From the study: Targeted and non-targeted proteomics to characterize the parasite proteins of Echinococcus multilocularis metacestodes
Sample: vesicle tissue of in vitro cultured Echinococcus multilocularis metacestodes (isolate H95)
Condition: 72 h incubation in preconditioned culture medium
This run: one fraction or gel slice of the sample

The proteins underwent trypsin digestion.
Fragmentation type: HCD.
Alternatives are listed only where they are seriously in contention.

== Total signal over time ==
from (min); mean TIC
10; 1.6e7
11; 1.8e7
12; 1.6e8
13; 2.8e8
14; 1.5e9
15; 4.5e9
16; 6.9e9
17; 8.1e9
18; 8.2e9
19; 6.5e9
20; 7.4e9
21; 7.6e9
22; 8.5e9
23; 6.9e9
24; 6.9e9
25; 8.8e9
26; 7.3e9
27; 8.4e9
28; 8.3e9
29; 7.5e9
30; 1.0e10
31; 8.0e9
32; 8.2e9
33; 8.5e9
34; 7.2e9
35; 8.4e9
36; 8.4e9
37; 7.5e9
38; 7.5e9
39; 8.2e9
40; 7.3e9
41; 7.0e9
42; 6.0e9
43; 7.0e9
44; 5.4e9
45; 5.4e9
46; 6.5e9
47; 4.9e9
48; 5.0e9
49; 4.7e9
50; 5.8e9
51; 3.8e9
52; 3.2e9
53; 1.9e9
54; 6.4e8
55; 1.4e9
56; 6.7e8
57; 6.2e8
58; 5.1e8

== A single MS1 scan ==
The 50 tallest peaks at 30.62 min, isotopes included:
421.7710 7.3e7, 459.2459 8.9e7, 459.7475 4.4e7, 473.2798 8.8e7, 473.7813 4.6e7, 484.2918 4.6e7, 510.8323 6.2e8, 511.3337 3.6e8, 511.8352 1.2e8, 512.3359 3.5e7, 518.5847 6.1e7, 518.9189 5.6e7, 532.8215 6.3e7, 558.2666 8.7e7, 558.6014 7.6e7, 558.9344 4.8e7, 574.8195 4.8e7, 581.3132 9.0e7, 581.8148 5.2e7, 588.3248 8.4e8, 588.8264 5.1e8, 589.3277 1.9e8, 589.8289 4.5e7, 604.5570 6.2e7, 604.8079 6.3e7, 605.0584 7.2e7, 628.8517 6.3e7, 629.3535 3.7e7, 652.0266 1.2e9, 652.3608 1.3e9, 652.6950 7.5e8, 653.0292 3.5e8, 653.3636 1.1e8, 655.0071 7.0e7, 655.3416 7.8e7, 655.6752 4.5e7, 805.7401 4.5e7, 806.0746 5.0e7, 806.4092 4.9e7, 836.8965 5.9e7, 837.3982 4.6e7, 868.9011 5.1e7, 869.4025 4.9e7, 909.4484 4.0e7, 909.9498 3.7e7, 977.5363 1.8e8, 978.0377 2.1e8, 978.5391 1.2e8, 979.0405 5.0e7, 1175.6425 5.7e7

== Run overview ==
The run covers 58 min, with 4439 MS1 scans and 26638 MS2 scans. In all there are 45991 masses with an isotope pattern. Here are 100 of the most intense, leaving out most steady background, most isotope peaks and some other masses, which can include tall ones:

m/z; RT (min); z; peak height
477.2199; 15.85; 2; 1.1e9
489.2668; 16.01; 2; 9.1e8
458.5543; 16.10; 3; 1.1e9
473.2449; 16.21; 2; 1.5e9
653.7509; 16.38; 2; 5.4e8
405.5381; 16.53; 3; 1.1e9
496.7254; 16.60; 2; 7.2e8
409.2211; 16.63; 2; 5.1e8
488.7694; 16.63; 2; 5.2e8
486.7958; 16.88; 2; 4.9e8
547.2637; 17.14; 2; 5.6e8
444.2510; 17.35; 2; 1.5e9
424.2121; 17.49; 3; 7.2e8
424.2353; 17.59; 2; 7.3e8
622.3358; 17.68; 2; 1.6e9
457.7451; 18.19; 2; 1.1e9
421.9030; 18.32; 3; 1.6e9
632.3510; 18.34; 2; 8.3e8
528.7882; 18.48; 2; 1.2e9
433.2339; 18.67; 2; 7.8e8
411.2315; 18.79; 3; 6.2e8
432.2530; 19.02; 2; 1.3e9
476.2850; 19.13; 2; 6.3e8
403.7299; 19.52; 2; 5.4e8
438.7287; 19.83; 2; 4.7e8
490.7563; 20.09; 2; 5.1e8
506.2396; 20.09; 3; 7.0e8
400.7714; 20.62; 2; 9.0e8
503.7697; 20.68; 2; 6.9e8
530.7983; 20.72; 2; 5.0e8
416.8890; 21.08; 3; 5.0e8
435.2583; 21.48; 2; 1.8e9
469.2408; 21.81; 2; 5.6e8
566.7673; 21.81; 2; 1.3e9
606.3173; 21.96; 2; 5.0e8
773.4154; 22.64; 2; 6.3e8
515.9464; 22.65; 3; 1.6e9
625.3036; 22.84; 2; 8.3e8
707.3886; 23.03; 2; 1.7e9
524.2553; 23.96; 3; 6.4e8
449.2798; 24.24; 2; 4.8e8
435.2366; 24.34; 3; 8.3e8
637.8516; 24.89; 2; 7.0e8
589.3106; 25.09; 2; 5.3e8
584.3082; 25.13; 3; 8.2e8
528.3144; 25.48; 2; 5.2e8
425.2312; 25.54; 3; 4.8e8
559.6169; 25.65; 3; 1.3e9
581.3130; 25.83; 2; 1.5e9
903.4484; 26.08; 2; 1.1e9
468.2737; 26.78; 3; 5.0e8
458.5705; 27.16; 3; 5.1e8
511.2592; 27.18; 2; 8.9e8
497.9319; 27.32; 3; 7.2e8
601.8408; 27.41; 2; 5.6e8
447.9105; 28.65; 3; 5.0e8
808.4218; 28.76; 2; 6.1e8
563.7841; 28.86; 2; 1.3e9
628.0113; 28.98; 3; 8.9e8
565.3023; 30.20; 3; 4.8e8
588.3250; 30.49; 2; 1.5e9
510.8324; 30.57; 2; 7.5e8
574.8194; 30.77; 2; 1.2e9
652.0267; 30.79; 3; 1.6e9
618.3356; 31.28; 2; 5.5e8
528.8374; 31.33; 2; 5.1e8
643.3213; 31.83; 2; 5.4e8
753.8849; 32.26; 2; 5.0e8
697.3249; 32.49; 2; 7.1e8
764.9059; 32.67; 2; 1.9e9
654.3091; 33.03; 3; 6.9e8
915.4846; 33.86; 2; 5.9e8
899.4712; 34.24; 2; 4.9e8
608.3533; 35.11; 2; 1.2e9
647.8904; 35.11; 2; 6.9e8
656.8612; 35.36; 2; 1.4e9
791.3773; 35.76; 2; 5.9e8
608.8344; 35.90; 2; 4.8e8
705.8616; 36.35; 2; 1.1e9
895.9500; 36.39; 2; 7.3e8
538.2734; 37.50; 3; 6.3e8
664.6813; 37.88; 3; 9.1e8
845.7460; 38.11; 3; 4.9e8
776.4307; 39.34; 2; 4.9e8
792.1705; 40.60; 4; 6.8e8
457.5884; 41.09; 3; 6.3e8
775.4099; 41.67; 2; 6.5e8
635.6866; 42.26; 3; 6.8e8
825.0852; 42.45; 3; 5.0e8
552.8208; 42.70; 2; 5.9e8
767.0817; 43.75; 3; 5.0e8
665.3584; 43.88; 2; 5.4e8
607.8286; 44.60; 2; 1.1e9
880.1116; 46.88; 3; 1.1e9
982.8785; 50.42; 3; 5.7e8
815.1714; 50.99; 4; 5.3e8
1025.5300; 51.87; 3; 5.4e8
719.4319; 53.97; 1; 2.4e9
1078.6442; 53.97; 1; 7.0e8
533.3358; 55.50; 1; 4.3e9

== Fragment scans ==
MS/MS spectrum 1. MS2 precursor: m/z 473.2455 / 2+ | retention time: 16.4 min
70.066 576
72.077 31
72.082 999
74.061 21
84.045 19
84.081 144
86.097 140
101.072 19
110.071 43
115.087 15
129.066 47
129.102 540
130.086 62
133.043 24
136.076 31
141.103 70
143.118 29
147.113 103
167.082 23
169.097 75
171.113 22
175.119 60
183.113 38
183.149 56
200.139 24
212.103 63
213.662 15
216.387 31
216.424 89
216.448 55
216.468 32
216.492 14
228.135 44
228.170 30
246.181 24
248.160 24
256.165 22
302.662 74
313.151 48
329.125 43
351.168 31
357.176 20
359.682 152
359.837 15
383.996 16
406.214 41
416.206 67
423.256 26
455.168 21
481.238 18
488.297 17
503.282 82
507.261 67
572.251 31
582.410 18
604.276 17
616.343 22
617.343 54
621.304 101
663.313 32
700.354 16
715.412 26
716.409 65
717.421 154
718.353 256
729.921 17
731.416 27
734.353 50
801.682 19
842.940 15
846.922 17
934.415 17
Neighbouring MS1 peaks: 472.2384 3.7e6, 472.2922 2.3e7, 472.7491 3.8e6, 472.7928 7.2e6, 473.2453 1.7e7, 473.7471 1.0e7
Peak assignments:
147.113 → y1
246.181 → y2
406.214 → y3
507.261 → y4
621.304 → y5
718.353 → y6
359.682 → y6 2+
129.066 → b2
228.135 → b3
129.102 → y1-H2O
130.086 → y1-NH3
228.170 → y2-H2O
604.276 → y5-NH3
351.168 → y6-NH3 2+
101.072 → a2
200.139 → a3
212.103 → internal PN
313.151 → internal PNT
572.251 → internal PNTC(cam)V
70.066 → imm(P)
72.082 → imm(V)
74.061 → imm(T)
84.081 → imm(K-NH3)
133.043 → imm(C(cam))
Assignment: AGVPNTC(cam)VK
Confidence: confident
From: Malate dehydrogenase, cytoplasmic (EmuJ_000417100, A0A068Y451)

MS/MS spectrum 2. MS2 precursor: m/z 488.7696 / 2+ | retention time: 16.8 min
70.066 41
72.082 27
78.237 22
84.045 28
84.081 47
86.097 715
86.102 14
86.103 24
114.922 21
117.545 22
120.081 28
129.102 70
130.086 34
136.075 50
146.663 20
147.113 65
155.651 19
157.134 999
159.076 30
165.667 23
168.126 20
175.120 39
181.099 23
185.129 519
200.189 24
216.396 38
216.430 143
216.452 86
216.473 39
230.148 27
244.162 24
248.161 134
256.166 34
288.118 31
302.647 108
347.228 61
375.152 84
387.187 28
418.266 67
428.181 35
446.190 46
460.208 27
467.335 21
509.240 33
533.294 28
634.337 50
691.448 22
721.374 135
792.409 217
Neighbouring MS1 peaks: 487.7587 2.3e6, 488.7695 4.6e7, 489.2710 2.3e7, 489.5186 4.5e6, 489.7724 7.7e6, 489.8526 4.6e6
Peak assignments:
147.113 → y1
248.161 → y2
347.228 → y3
418.266 → y4
533.294 → y5
634.337 → y6
721.374 → y7
792.409 → y8
185.129 → b2
256.166 → b3
129.102 → y1-H2O
130.086 → y1-NH3
230.148 → y2-H2O
157.134 → a2
159.076 → internal AS
288.118 → internal TDA
375.152 → internal ASTD
387.187 → internal TDAV
72.082 → imm(V)
84.081 → imm(K-NH3)
86.097 → imm(L/I)
Assignment: ALASTDAVTK
Confidence: confident
From: Sj ts4 protein (EmuJ_000393000, A0A068XWY5)

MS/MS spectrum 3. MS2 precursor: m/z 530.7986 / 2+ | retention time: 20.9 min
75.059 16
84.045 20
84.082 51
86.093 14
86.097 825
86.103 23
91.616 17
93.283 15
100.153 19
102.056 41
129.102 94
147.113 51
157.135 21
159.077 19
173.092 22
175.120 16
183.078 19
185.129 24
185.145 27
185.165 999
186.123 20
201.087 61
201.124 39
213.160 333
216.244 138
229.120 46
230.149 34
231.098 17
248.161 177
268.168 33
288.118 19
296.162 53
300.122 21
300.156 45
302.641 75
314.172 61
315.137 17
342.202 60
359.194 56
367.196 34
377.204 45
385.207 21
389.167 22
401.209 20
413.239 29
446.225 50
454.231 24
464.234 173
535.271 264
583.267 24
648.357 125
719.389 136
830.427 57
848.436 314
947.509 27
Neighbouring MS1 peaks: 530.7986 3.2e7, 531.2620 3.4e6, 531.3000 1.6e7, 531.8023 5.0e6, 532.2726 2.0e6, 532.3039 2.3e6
Peak assignments:
147.113 → y1
248.161 → y2
377.204 → y3
464.234 → y4
535.271 → y5
648.357 → y6
719.389 → y7
848.436 → y8
947.509 → y9
213.160 → b2
342.202 → b3
413.239 → b4
129.102 → y1-H2O
230.149 → y2-H2O
359.194 → y3-H2O
446.225 → y4-H2O
830.427 → y8-H2O
185.165 → a2
157.135 → internal AI-CO
159.077 → internal AS
173.092 → internal EA-CO
183.078 → internal EA-H2O
185.129 → internal AI
201.087 → internal EA
201.124 → internal VE-CO
229.120 → internal VE
231.098 → internal ET
288.118 → internal ASE
296.162 → internal EAI-H2O
300.156 → internal VEA
314.172 → internal EAI
385.207 → internal EAIA
389.167 → internal ASET
84.045 → imm(E-H2O)
84.082 → imm(K-NH3)
86.097 → imm(L/I)
102.056 → imm(E)
Assignment: LVEAIASETK
Confidence: confident
From: Annexin (EmuJ_000041200, A0A087VWP5)

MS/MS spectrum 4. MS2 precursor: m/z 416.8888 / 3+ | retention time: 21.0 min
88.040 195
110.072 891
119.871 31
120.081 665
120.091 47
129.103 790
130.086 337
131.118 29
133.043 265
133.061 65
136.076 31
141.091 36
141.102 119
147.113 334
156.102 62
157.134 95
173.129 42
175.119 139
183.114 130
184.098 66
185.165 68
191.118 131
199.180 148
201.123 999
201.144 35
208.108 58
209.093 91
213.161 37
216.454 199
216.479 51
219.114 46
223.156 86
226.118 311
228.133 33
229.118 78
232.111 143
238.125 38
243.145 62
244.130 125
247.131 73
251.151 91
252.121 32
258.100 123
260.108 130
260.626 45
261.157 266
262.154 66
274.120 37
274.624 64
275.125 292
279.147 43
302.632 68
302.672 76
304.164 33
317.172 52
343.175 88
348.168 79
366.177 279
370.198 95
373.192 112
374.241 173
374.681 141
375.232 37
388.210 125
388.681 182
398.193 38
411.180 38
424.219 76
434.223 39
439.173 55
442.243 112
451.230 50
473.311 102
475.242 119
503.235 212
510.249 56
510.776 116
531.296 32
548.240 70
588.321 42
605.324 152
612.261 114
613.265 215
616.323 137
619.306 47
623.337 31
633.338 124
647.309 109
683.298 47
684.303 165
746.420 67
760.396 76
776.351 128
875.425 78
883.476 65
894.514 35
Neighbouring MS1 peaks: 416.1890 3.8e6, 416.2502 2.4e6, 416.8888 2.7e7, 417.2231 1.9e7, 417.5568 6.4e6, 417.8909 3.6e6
Peak assignments:
147.113 → y1
261.157 → y2
374.241 → y3
473.311 → y4
633.338 → y5
317.172 → y5 2+
746.420 → y6
883.476 → y7
442.243 → y7 2+
510.776 → y8 2+
229.118 → b2
366.177 → b3
503.235 → b4
252.121 → b4 2+
616.323 → b5
776.351 → b6
388.681 → b6 2+
875.425 → b7
129.103 → y1-H2O
130.086 → y1-NH3
243.145 → y2-H2O
244.130 → y2-NH3
348.168 → b3-H2O
88.040 → a1
201.123 → a2
475.242 → a4
588.321 → a5
185.165 → internal VL-CO
213.161 → internal VL
223.156 → internal LH-CO
228.133 → internal LN
232.111 → internal C(cam)V-CO
247.131 → internal HH-CO
251.151 → internal LH
260.108 → internal C(cam)V
274.120 → internal IC(cam)
275.125 → internal HH
373.192 → internal IC(cam)V
388.210 → internal LHH
411.180 → internal HIC(cam)
510.249 → internal HIC(cam)V
548.240 → internal HHIC(cam)
110.072 → imm(H)
133.043 → imm(C(cam))
Assignment: DLHHIC(cam)VLNK
Confidence: confident
From: Hypoxanthine phosphoribosyltransferase (EmuJ_000758800, A0A068YCV1)

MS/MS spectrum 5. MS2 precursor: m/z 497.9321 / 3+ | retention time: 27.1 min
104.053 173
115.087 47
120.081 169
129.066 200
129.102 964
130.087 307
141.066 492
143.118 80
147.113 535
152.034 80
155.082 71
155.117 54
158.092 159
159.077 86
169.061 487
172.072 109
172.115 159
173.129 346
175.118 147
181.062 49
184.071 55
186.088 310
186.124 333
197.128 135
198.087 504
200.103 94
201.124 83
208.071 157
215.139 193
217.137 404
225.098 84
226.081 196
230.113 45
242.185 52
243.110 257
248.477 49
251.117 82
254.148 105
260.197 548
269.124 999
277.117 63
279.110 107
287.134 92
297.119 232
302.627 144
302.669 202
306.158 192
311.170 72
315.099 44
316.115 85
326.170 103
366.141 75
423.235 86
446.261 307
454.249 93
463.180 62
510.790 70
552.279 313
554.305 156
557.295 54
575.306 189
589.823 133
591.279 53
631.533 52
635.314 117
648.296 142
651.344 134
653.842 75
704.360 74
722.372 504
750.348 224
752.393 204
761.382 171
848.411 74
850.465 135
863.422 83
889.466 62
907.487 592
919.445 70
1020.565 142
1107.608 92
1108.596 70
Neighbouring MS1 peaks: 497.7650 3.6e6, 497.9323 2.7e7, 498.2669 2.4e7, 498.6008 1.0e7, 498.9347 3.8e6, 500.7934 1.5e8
Peak assignments:
147.113 → y1
260.197 → y2
446.261 → y4
575.306 → y5
722.372 → y6
850.465 → y7
907.487 → y8
454.249 → y8 2+
1020.565 → y9
510.790 → y9 2+
1107.608 → y10
554.305 → y10 2+
589.823 → y11 2+
186.088 → b2
243.110 → b3
552.279 → b12 2+
129.102 → y1-H2O
130.087 → y1-NH3
242.185 → y2-H2O
557.295 → y5-H2O
704.360 → y6-H2O
889.466 → y8-H2O
169.061 → b2-NH3
225.098 → b3-H2O
226.081 → b3-NH3
297.119 → b4-NH3
752.393 → b9-H2O
158.092 → a2
129.066 → internal GA
141.066 → internal AS-H2O
159.077 → internal AS
172.072 → internal NG
173.129 → internal SL-CO
186.124 → internal GK
200.103 → internal GAA
201.124 → internal SL
230.113 → internal AAS
277.117 → internal FE
287.134 → internal GAAS
316.115 → internal EGE
463.180 → internal FEGE
120.081 → imm(F)
Assignment: ANGAASLGKFEGELK
Confidence: confident
From: Fructose-bisphosphate aldolase (FBPA, Q9GP32)

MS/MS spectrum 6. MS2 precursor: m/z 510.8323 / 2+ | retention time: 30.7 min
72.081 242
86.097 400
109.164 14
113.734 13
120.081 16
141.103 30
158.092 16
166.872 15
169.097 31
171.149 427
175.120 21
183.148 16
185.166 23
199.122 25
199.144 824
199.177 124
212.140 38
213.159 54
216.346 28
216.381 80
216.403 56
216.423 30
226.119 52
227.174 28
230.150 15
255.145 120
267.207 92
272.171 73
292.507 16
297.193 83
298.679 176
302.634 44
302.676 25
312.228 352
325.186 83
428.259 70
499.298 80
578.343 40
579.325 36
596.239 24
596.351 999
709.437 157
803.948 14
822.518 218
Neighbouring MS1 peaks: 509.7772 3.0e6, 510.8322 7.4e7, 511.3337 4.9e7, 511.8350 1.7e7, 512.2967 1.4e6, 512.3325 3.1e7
Peak assignments:
175.120 → y1
272.171 → y2
428.259 → y4
499.298 → y5
596.351 → y6
298.679 → y6 2+
709.437 → y7
822.518 → y8
199.144 → b2
312.228 → b3
158.092 → y1-NH3
255.145 → y2-NH3
579.325 → y6-NH3
171.149 → a2
141.103 → internal PA-CO
169.097 → internal PA
185.166 → internal VI-CO
213.159 → internal VI
226.119 → internal PAG
227.174 → internal II
325.186 → internal PAGV
72.081 → imm(V)
86.097 → imm(L/I)
Assignment: VVIIPAGVPR
Confidence: confident
From: Malate dehydrogenase (EmuJ_001185000, A0A068Y0L2)

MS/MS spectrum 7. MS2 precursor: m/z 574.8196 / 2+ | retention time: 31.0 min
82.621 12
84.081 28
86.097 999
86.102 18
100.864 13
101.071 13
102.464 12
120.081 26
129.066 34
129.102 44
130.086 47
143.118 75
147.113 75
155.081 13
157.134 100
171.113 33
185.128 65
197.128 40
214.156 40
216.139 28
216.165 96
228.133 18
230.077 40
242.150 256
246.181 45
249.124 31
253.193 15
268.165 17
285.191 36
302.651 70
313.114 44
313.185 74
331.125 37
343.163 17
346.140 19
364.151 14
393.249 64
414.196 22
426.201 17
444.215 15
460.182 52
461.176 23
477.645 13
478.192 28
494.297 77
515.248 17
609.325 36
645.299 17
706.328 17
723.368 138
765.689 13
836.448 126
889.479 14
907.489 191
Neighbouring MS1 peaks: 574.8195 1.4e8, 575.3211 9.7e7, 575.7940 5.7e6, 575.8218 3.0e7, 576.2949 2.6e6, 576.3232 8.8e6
Peak assignments:
147.113 → y1
246.181 → y2
393.249 → y3
494.297 → y4
609.325 → y5
723.368 → y6
836.448 → y7
907.489 → y8
129.066 → b2
242.150 → b3
313.185 → b4
129.102 → y1-H2O
130.086 → y1-NH3
889.479 → y8-H2O
101.071 → a2
214.156 → a3
285.191 → a4
143.118 → internal GI-CO
157.134 → internal IA-CO
171.113 → internal GI
185.128 → internal IA
228.133 → internal LN
230.077 → internal ND
249.124 → internal TF
313.114 → internal NDT-H2O
331.125 → internal NDT
343.163 → internal LND
346.140 → internal DTF-H2O
364.151 → internal DTF
414.196 → internal ALND
478.192 → internal NDTF
84.081 → imm(K-NH3)
86.097 → imm(L/I)
120.081 → imm(F)
Assignment: AGIALNDTFVK
Confidence: confident
From: Glyceraldehyde-3-phosphate dehydrogenase (Q27652)

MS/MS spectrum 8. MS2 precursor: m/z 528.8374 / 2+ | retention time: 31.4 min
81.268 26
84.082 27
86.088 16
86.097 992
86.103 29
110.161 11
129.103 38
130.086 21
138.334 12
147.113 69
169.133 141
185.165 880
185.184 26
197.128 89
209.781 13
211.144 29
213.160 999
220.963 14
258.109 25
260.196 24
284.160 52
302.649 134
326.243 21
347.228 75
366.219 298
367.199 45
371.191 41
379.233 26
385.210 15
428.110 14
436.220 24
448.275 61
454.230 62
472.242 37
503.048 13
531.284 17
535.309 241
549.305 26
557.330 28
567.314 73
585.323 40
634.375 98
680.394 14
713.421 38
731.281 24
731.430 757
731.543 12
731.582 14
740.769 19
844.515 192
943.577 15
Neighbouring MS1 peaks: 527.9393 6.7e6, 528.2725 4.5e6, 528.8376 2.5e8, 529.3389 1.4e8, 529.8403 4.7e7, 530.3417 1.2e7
Peak assignments:
147.113 → y1
260.196 → y2
347.228 → y3
448.275 → y4
535.309 → y5
634.375 → y6
731.430 → y7
366.219 → y7 2+
844.515 → y8
943.577 → y9
213.160 → b2
326.243 → b3
129.103 → y1-H2O
130.086 → y1-NH3
713.421 → y7-H2O
185.165 → a2
169.133 → internal PV-CO
197.128 → internal PV
211.144 → internal IP
284.160 → internal PVS
385.210 → internal PVST
472.242 → internal PVSTS
585.323 → internal PVSTSL
84.082 → imm(K-NH3)
86.097 → imm(L/I)
Assignment: IVIPVSTSLK
Confidence: confident
From: L-lactate dehydrogenase (U6HPC6)

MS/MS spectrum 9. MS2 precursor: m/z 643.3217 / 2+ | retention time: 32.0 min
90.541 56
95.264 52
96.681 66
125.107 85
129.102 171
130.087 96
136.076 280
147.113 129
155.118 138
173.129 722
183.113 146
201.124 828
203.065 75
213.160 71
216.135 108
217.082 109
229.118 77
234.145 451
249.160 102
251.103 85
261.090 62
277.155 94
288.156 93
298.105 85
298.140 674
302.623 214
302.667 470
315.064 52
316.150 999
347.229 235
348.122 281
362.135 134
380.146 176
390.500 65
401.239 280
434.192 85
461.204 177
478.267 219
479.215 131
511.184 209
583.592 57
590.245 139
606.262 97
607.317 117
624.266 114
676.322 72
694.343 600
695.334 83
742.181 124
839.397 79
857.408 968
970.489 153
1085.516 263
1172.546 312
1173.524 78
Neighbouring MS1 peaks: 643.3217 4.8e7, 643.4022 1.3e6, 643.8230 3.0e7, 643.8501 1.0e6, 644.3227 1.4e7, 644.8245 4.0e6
Peak assignments:
147.113 → y1
234.145 → y2
347.229 → y3
478.267 → y4
607.317 → y5
694.343 → y6
857.408 → y7
970.489 → y8
1085.516 → y9
1172.546 → y10
201.124 → b2
316.150 → b3
129.102 → y1-H2O
130.087 → y1-NH3
216.135 → y2-H2O
839.397 → y7-H2O
183.113 → b2-H2O
298.140 → b3-H2O
173.129 → a2
288.156 → a3
203.065 → internal SD
217.082 → internal SE
229.118 → internal DI
249.160 → internal IY-CO
251.103 → internal YS
261.090 → internal EM
277.155 → internal IY
348.122 → internal SEM
362.135 → internal YSE-H2O
380.146 → internal YSE
461.204 → internal SEMI
479.215 → internal SDIY
511.184 → internal YSEM
136.076 → imm(Y)
Assignment: LSDIYSEMISK
Confidence: confident
From: Enolase (EmuJ_000514200, A0A068Y6F2)

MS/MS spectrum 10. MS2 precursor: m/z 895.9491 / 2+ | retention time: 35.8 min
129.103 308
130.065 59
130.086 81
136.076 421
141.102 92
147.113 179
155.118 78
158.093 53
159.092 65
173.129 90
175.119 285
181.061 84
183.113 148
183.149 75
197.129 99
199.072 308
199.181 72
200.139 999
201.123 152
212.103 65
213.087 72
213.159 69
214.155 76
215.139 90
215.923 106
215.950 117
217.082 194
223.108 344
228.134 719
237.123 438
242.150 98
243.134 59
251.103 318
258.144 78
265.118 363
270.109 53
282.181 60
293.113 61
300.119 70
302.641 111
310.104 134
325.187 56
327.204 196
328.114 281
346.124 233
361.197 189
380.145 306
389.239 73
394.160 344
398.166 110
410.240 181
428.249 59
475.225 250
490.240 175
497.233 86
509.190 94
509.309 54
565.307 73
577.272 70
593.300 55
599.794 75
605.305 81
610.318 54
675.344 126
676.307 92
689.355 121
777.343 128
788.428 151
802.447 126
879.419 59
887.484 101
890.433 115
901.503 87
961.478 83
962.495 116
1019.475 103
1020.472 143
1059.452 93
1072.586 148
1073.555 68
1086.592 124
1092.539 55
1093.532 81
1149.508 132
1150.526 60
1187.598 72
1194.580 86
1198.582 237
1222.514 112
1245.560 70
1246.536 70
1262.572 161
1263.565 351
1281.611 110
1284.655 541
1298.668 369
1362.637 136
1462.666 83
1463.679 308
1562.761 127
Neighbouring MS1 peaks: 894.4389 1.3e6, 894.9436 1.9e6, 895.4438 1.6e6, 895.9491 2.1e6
Peak assignments:
175.119 → y1
475.225 → y4
675.344 → y6
788.428 → y7
887.484 → y8
1072.586 → y10
1187.598 → y11
1284.655 → y12
265.118 → b2
394.160 → b3
158.093 → y1-NH3
1298.668 → b12-H2O
237.123 → a2
258.144 → internal TVG
270.109 → internal PDG
398.166 → internal PDGQ
497.233 → internal PDGQV
610.318 → internal PDGQVI
136.076 → imm(Y)
Assignment: TYELPDGQVITVGNER
Confidence: probable
From: Actin cytoplasmic A3 (EmuJ_000407200, A0A068XX95)

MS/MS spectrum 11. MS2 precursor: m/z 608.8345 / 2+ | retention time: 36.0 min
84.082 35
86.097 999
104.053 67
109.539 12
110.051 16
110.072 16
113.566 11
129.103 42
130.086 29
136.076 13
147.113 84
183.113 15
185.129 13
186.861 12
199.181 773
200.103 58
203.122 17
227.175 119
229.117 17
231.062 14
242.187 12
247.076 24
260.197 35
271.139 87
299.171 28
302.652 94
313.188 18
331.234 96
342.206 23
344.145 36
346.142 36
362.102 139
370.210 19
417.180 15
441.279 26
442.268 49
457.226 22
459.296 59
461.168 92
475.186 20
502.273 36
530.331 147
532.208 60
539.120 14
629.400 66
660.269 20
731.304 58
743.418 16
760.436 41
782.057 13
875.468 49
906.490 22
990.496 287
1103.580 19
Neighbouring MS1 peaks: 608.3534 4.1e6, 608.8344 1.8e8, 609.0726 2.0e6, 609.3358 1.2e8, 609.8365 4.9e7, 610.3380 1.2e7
Peak assignments:
147.113 → y1
260.197 → y2
331.234 → y3
459.296 → y4
530.331 → y5
629.400 → y6
760.436 → y7
875.468 → y8
990.496 → y9
1103.580 → y10
227.175 → b2
342.206 → b3
457.226 → b4
129.103 → y1-H2O
130.086 → y1-NH3
242.187 → y2-H2O
442.268 → y4-NH3
743.418 → y7-NH3
199.181 → a2
185.129 → internal AL
200.103 → internal AQ
229.117 → internal ID
231.062 → internal DD
247.076 → internal DM
271.139 → internal AQA
299.171 → internal VAQ
313.188 → internal QAL
344.145 → internal IDD
346.142 → internal DMV
362.102 → internal DDM
370.210 → internal VAQA
417.180 → internal DMVA
461.168 → internal DDMV
475.186 → internal IDDM
84.082 → imm(K-NH3)
86.097 → imm(L/I)
104.053 → imm(M)
Assignment: LIDDMVAQALK
Confidence: confident
From: Isocitrate dehydrogenase [NADP] (EmuJ_001068500, A0A068YDW6)

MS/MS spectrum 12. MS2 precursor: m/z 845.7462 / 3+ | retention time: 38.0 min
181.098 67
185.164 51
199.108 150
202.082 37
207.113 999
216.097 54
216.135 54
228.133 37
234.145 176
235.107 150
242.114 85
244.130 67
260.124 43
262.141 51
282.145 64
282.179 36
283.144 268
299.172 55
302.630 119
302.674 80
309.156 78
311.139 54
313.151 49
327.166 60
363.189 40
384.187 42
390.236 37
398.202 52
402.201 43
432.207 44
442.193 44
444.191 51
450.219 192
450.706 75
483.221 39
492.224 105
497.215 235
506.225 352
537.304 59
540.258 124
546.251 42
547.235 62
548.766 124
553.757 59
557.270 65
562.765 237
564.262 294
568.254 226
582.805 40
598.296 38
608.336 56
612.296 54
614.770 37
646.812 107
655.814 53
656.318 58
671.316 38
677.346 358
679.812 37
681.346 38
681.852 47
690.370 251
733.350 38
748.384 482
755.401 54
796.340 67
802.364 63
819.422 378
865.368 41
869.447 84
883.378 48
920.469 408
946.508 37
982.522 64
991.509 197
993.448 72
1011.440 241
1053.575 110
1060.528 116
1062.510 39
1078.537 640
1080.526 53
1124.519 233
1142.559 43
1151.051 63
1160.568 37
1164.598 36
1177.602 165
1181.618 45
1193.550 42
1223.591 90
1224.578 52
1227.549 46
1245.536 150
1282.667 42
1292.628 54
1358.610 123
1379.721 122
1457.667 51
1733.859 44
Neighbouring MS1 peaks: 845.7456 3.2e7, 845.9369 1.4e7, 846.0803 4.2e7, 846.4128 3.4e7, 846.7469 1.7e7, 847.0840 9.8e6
Peak assignments:
234.145 → y2
363.189 → y3
450.219 → y4
564.262 → y5
677.346 → y6
748.384 → y7
819.422 → y8
920.469 → y9
991.509 → y10
1078.537 → y11
1177.602 → y12
1733.859 → y17
1151.051 → y22 2+
1224.578 → y23 2+
235.107 → b2
802.364 → b7
1245.536 → b11
1358.610 → b12
679.812 → b12 2+
1457.667 → b13
216.135 → y2-H2O
432.207 → y4-H2O
546.251 → y5-H2O
547.235 → y5-NH3
1060.528 → y11-H2O
1160.568 → y12-NH3
1227.549 → b11-H2O
614.770 → b11-NH3 2+
1142.559 → b22-H2O 2+
207.113 → a2
181.098 → internal PT-H2O
199.108 → internal PT
202.082 → internal NS
216.097 → internal SQ
228.133 → internal LN
242.114 → internal SAT-H2O
244.130 → internal ATA
260.124 → internal SAT
299.172 → internal ALN
444.191 → internal PMSQ
568.254 → internal PTTMH
Assignment: SFPTTMHPMSQLVSATAALNSESK
Confidence: confident
From: Citrate synthase (EmuJ_001028500, A0A068YK77)

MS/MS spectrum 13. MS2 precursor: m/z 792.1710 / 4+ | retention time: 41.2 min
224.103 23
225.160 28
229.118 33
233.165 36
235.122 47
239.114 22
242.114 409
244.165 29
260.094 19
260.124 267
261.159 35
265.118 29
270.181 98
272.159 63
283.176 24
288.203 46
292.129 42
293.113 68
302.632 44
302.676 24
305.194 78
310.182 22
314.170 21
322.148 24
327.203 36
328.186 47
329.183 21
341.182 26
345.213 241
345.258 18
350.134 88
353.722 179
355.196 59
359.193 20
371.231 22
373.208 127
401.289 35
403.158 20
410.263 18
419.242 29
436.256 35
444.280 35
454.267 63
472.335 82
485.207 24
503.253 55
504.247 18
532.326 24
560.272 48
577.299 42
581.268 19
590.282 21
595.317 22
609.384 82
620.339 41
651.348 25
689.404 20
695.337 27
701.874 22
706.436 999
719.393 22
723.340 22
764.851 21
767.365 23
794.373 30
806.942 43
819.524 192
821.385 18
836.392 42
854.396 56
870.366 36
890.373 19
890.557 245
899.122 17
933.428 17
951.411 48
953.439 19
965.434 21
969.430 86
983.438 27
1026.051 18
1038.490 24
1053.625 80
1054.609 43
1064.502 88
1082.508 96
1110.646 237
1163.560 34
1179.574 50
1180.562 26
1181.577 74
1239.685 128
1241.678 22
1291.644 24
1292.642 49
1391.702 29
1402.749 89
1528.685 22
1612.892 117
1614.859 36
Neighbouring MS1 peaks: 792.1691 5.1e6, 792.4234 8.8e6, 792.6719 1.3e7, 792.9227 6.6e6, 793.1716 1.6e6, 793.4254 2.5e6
Peak assignments:
288.203 → y2
401.289 → y3
609.384 → y5
305.194 → y5 2+
706.436 → y6
353.722 → y6 2+
819.524 → y7
410.263 → y7 2+
890.557 → y8
1053.625 → y9
1110.646 → y10
1239.685 → y11
620.339 → y11 2+
1402.749 → y12
701.874 → y12 2+
1612.892 → y14
806.942 → y14 2+
1026.051 → y18 2+
260.124 → b3
373.208 → b4
689.404 → y6-NH3
345.213 → y6-NH3 2+
242.114 → b3-H2O
355.196 → b4-H2O
454.267 → b5-H2O
229.118 → internal LD
239.114 → internal TH
265.118 → internal YE-CO
270.181 → internal GIV
272.159 → internal TGI
292.129 → internal GYA
293.113 → internal YE
328.186 → internal VLD
350.134 → internal YEG
371.231 → internal TGIV
419.242 → internal ALPH
503.253 → internal PIYE
532.326 → internal PHAIL
560.272 → internal PIYEG
723.340 → internal PIYEGY
Assignment: TTGIVLDSGDGVTHTVPIYEGYALPHAILR
Confidence: probable
From: Actin cytoplasmic type 5 (EmuJ_000036300, A0A087VX00)

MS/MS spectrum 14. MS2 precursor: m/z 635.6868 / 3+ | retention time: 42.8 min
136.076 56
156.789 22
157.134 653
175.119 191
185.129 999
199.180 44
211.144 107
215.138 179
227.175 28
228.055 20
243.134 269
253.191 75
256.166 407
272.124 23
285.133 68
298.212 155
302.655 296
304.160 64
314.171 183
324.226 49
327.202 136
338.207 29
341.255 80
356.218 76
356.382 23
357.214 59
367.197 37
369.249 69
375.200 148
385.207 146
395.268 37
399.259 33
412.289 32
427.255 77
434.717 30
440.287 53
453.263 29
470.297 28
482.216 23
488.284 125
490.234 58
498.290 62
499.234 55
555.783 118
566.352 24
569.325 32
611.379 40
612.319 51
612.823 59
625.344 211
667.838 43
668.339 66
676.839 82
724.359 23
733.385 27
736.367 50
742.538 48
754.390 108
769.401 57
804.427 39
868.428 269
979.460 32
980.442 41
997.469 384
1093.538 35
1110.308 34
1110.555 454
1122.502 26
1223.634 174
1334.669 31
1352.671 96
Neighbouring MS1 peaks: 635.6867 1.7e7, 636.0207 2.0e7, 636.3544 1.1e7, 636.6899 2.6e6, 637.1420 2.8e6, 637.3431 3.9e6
Peak assignments:
175.119 → y1
304.160 → y2
375.200 → y3
488.284 → y4
625.344 → y5
754.390 → y6
868.428 → y7
434.717 → y7 2+
997.469 → y8
499.234 → y8 2+
1110.555 → y9
555.783 → y9 2+
1223.634 → y10
612.319 → y10 2+
1352.671 → y11
676.839 → y11 2+
733.385 → y12 2+
804.427 → y14 2+
185.129 → b2
298.212 → b3
369.249 → b4
440.287 → b5
736.367 → y6-H2O
979.460 → y8-H2O
980.442 → y8-NH3
490.234 → y8-H2O 2+
1093.538 → y9-NH3
1334.669 → y11-H2O
667.838 → y11-H2O 2+
668.339 → y11-NH3 2+
157.134 → a2
341.255 → a4
412.289 → a5
199.180 → internal IL-CO
215.138 → internal LE-CO
227.175 → internal IL
243.134 → internal LE
256.166 → internal ALA
314.171 → internal ALE
327.202 → internal ALAA
338.207 → internal LEI-H2O
356.218 → internal LEI
385.207 → internal AALE
427.255 → internal ALEI
612.823 → y10 2+ isotope
Assignment: IALAALEILENEHLAER
Confidence: confident
From: Ornithine aminotransferase (EmuJ_001032200, U6I0U1)

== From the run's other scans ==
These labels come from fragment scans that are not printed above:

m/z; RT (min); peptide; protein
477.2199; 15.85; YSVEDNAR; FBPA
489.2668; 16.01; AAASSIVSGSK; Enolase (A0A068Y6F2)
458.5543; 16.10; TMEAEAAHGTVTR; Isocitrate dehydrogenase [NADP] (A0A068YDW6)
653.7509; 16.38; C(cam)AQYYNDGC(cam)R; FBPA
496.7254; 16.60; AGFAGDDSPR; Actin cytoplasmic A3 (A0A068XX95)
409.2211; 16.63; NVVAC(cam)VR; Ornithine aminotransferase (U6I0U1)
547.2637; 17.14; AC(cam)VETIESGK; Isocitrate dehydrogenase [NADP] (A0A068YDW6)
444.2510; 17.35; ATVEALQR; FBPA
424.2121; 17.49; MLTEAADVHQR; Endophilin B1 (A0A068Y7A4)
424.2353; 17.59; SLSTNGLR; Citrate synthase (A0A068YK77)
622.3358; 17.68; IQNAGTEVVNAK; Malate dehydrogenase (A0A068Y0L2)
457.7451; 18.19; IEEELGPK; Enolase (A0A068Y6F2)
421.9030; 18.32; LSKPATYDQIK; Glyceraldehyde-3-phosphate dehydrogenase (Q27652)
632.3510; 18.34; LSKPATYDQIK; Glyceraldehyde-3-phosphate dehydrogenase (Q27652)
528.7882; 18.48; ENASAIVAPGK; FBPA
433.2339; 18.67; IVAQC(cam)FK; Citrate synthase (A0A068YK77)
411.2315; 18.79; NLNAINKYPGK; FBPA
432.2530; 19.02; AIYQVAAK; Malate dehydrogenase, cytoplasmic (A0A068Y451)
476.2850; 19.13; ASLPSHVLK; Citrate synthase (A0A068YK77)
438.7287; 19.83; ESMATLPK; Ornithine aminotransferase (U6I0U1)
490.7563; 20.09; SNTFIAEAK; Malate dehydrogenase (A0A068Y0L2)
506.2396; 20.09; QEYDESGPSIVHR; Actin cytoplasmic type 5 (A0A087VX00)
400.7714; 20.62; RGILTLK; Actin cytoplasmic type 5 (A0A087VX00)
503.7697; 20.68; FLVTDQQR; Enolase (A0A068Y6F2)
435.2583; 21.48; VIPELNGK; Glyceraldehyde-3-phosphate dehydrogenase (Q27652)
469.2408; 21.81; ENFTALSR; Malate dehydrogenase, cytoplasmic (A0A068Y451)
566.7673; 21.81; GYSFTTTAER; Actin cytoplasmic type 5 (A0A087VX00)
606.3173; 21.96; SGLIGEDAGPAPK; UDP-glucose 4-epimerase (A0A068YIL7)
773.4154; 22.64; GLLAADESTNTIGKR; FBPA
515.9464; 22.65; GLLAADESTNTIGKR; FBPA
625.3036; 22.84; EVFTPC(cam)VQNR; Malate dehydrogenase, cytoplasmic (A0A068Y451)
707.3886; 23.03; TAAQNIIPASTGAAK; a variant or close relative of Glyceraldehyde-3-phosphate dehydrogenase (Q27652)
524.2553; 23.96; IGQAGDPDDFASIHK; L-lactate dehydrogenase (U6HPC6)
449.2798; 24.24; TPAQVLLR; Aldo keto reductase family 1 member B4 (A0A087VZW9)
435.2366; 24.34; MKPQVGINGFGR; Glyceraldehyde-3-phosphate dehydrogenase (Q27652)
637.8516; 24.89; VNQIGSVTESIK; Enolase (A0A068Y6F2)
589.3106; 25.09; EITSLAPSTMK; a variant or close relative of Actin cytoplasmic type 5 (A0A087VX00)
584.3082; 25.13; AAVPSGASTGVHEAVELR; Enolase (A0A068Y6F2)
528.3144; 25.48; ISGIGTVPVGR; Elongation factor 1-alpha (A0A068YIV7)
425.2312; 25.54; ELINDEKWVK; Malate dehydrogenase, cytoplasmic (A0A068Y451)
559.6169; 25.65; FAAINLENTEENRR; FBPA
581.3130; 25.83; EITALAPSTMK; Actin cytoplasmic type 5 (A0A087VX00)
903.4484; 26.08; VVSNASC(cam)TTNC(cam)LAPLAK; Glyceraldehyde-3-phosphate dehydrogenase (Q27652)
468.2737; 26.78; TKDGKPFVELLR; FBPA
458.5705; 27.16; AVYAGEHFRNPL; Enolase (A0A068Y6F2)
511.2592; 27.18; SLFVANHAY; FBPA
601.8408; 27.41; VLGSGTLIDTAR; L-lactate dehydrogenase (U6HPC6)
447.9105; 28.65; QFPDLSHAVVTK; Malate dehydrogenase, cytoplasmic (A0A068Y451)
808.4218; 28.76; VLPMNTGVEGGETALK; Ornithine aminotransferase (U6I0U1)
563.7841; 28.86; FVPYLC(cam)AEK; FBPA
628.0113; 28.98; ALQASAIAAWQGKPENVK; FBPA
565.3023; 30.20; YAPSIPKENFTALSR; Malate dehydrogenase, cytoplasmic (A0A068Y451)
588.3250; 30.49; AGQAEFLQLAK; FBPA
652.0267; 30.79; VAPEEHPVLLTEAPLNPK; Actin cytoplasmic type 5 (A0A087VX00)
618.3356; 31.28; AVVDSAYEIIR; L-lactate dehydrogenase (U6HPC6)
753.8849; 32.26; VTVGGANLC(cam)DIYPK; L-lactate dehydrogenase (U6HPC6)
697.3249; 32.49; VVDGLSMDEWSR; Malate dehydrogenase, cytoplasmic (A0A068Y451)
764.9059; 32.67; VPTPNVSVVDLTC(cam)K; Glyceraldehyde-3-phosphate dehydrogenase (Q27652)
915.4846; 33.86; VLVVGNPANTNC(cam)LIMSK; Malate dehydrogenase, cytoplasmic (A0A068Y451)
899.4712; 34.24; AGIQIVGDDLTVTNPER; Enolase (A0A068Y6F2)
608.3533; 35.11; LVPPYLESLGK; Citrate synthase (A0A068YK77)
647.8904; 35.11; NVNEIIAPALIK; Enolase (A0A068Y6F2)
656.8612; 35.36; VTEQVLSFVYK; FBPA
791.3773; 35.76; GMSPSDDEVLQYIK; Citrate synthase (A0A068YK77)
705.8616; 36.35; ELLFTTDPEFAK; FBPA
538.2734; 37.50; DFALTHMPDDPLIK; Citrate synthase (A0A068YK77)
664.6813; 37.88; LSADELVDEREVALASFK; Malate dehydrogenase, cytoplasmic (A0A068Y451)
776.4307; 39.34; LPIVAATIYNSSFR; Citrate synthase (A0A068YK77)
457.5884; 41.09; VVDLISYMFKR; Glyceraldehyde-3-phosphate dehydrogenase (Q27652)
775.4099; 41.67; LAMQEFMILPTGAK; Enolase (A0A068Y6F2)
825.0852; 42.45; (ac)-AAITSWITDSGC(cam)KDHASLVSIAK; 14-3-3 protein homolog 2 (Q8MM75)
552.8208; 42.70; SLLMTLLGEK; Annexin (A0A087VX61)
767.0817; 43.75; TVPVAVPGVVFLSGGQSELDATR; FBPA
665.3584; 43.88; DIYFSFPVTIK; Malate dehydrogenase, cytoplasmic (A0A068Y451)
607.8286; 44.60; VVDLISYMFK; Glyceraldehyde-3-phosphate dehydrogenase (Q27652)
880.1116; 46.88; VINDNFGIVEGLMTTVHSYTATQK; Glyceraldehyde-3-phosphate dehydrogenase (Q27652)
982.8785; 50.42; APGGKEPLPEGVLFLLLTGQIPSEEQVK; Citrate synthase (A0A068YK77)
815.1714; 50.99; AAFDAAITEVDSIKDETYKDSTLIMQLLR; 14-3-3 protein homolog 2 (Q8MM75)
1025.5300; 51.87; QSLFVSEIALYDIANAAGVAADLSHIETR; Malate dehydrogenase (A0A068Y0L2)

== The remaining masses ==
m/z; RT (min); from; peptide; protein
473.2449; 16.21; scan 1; AGVPNTC(cam)VK; Malate dehydrogenase, cytoplasmic (A0A068Y451)
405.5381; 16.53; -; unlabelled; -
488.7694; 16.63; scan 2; ALASTDAVTK; Sj ts4 protein (A0A068XWY5)
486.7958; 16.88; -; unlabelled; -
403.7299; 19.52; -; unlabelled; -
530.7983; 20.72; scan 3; LVEAIASETK; Annexin (A0A087VWP5)
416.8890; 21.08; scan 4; DLHHIC(cam)VLNK; Hypoxanthine phosphoribosyltransferase (A0A068YCV1)
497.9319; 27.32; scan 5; ANGAASLGKFEGELK; FBPA
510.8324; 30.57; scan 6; VVIIPAGVPR; Malate dehydrogenase (A0A068Y0L2)
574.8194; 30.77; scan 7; AGIALNDTFVK; Glyceraldehyde-3-phosphate dehydrogenase (Q27652)
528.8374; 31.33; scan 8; IVIPVSTSLK; L-lactate dehydrogenase (U6HPC6)
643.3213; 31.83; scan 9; LSDIYSEMISK; Enolase (A0A068Y6F2)
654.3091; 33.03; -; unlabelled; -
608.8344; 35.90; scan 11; LIDDMVAQALK; Isocitrate dehydrogenase [NADP] (A0A068YDW6)
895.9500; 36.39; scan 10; TYELPDGQVITVGNER; Actin cytoplasmic A3 (A0A068XX95)
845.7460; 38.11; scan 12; SFPTTMHPMSQLVSATAALNSESK; Citrate synthase (A0A068YK77)
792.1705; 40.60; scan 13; TTGIVLDSGDGVTHTVPIYEGYALPHAILR; Actin cytoplasmic type 5 (A0A087VX00)
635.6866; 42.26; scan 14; IALAALEILENEHLAER; Ornithine aminotransferase (U6I0U1)
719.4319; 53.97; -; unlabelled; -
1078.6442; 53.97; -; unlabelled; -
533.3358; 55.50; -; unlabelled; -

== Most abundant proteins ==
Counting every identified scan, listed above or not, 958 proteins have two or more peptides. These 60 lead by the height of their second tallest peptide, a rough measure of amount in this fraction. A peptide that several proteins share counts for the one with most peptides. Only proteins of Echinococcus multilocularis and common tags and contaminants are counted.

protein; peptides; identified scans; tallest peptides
Glyceraldehyde-3-phosphate dehydrogenase (Q27652); 39; 258; 1.9e9 1.8e9 1.7e9
Fructose-bisphosphate aldolase (FBPA, Q9GP32); 51; 286; 1.6e9 1.5e9 1.5e9
Actin cytoplasmic type 5 (EmuJ_000036300, A0A087VX00); 45; 228; 1.6e9 1.5e9 1.5e9
Malate dehydrogenase, cytoplasmic (EmuJ_000417100, A0A068Y451); 44; 198; 1.5e9 1.3e9 9.1e8
Enolase (EmuJ_000514200, A0A068Y6F2); 47; 219; 1.1e9 9.1e8 8.2e8
Citrate synthase (EmuJ_001028500, A0A068YK77); 47; 168; 1.2e9 7.8e8 7.3e8
Malate dehydrogenase (EmuJ_001185000, A0A068Y0L2); 28; 121; 1.6e9 7.5e8 5.4e8
Actin cytoplasmic A3 (EmuJ_000407200, A0A068XX95); 24; 68; 9.7e8 7.3e8 7.2e8
Ornithine aminotransferase (EmuJ_001032200, U6I0U1); 44; 174; 6.8e8 6.1e8 5.1e8
Isocitrate dehydrogenase [NADP] (EmuJ_001068500, A0A068YDW6); 44; 124; 1.1e9 5.6e8 4.8e8
L-lactate dehydrogenase (U6HPC6); 17; 48; 6.4e8 5.6e8 5.5e8
14-3-3 protein homolog 2 (Q8MM75); 24; 50; 5.3e8 5.0e8 4.7e8
Sj ts4 protein (EmuJ_000393000, A0A068XWY5); 25; 74; 5.2e8 4.5e8 4.0e8
Hypoxanthine phosphoribosyltransferase (EmuJ_000758800, A0A068YCV1); 23; 49; 5.0e8 4.3e8 3.3e8
Elongation factor 1-alpha (EmuJ_000982200, A0A068YIV7); 30; 86; 5.2e8 4.0e8 3.9e8
Endophilin B1 (EmuJ_000550800, A0A068Y7A4); 19; 93; 7.2e8 3.9e8 3.7e8
Annexin (EmuJ_000041200, A0A087VWP5); 35; 76; 5.0e8 3.9e8 3.6e8
Annexin (EmuJ_000041300, A0A087VX61); 30; 67; 5.9e8 3.8e8 3.5e8
Phosphoglycerate kinase (EmuJ_001043100, A0A068YDR2); 36; 87; 3.6e8 3.6e8 3.3e8
Aldo keto reductase family 1 member B4 (EmuJ_000156400, A0A087VZW9); 33; 112; 4.8e8 3.5e8 2.4e8
Trypsin (P00761, Sus scrofa), a common contaminant; 4; 10; 6.2e8 3.1e8 2.1e8
Mitochondrial import receptor subunit tom34 (EmuJ_000887500, A0A068Y8X6); 15; 31; 3.2e8 2.9e8 1.5e8
2 amino 3 ketobutyrate coenzyme A ligase (EmuJ_000107200, A0A087VY86); 30; 67; 4.5e8 2.8e8 2.3e8
Actin modulator protein (EmuJ_000882500, A0A068Y8T5); 26; 58; 2.9e8 2.8e8 2.0e8
Tetraspanin (EmuJ_001077100, B6VFH7); 4; 9; 3.9e8 2.6e8 5.2e7
Eukaryotic translation elongation factor 1 (EmuJ_000113800, A0A087VYS3); 23; 43; 2.8e8 2.5e8 2.3e8
Tegumental protein (EmuJ_000372400, A0A068XW45); 6; 14; 3.2e8 2.5e8 2.2e8
UDP-glucose 4-epimerase (EmuJ_000984800, A0A068YIL7); 26; 52; 5.0e8 2.4e8 2.3e8
14-3-3 protein (EmuJ_001192500, A0A068Y0R4); 24; 51; 3.1e8 2.4e8 1.8e8
phosphoglycerate mutase (2,3-diphosphoglycerate-dependent) (EmuJ_000799500, A0A068YDW9); 20; 48; 3.3e8 2.4e8 1.6e8
Succinate--CoA ligase [ADP/GDP-forming] subunit alpha, mitochondrial (EmuJ_001199000, A0A068XYV5); 16; 34; 2.4e8 2.3e8 1.7e8
14-3-3 protein epsilon (EmuJ_000231300, A0A087W1V5); 16; 33; 3.3e8 2.3e8 1.8e8
Pyruvate dehydrogenase E1 component subunit beta (EmuJ_000956200, A0A068YHS6); 13; 19; 2.9e8 2.3e8 1.2e8
Antigen II/3 (elp, Q05768); 40; 81; 2.3e8 2.1e8 1.5e8
Annexin (EmuJ_000243600, A0A087W1V1); 29; 54; 3.5e8 2.1e8 1.9e8
NADH cytochrome b5 reductase 3 (EmuJ_000865900, A0A068YCN9); 18; 31; 2.3e8 2.1e8 1.1e8
Gelsolin (EmuJ_000882300, A0A068Y9I0); 28; 61; 2.1e8 2.0e8 1.7e8
ADP/ATP translocase (A0A068Y8Z3); 22; 44; 2.7e8 2.0e8 1.9e8
glutathione transferase (EMGST1, Q27653); 24; 39; 2.8e8 2.0e8 1.2e8
Inorganic pyrophosphatase (EmuJ_000487400, A0A068Y611); 24; 49; 2.3e8 1.9e8 1.8e8
14-3-3 protein zeta:delta (EmuJ_001060100, A0A068YL65); 19; 32; 2.3e8 1.9e8 1.8e8
ATP synthase subunit beta (EmuJ_000752000, A0A068YCF1); 28; 68; 3.9e8 1.8e8 1.8e8
Acetyl coenzyme A hydrolase transferase (EmuJ_001087900, A0A068YM40); 23; 58; 2.2e8 1.8e8 1.2e8
UTP--glucose-1-phosphate uridylyltransferase (EmuJ_000843500, A0A068Y7S5); 33; 50; 2.1e8 1.8e8 1.5e8
Ndr (EmuJ_001065500, A0A068YLB9); 23; 45; 3.2e8 1.8e8 1.4e8
Endophilin B2 (EmuJ_000060900, A0A087VXH4); 24; 37; 2.1e8 1.8e8 1.6e8
Thioredoxin peroxidase (EmTRX, Q86M52); 15; 29; 2.3e8 1.8e8 1.6e8
Tubulin beta-2 chain (TUB-2, Q9NFZ6); 33; 67; 2.9e8 1.7e8 1.3e8
Synaptic vesicle membrane protein VAT 1 (EmuJ_000935200, A0A068YH49); 25; 45; 3.4e8 1.7e8 1.4e8
Carbonic anhydrase (EmuJ_000535400, A0A068Y7B2); 16; 33; 1.8e8 1.7e8 1.6e8
Peptidyl-prolyl cis-trans isomerase (EmuJ_000920600, A0A068YAK8); 9; 24; 1.8e8 1.7e8 9.9e7
phosphoenolpyruvate carboxykinase (GTP) (I3NX80); 53; 103; 2.2e8 1.6e8 1.5e8
Elongation factor 2 (EmuJ_000865300, A0A068Y960); 37; 51; 1.7e8 1.6e8 1.4e8
Annexin (EmuJ_000244000, A0A087W210); 23; 39; 2.1e8 1.6e8 1.3e8
Citrate transport protein (EmuJ_000902600, A0A068YA31); 20; 30; 1.6e8 1.5e8 1.2e8
Glutamate dehydrogenase (A0A068Y8H1); 35; 54; 1.7e8 1.4e8 8.2e7
ATP synthase subunit alpha (EmuJ_000720500, A0A068Y4E4); 31; 51; 1.7e8 1.3e8 1.3e8
Tubulin beta-3 chain (TUB-3, Q9NFZ5); 24; 48; 1.3e8 1.3e8 1.1e8
Glucose-6-phosphate isomerase (PGI, A7LKP5); 27; 47; 1.3e8 1.3e8 1.2e8
Annexin (EmuJ_000193700, A0A087W0H7); 29; 42; 1.3e8 1.3e8 1.3e8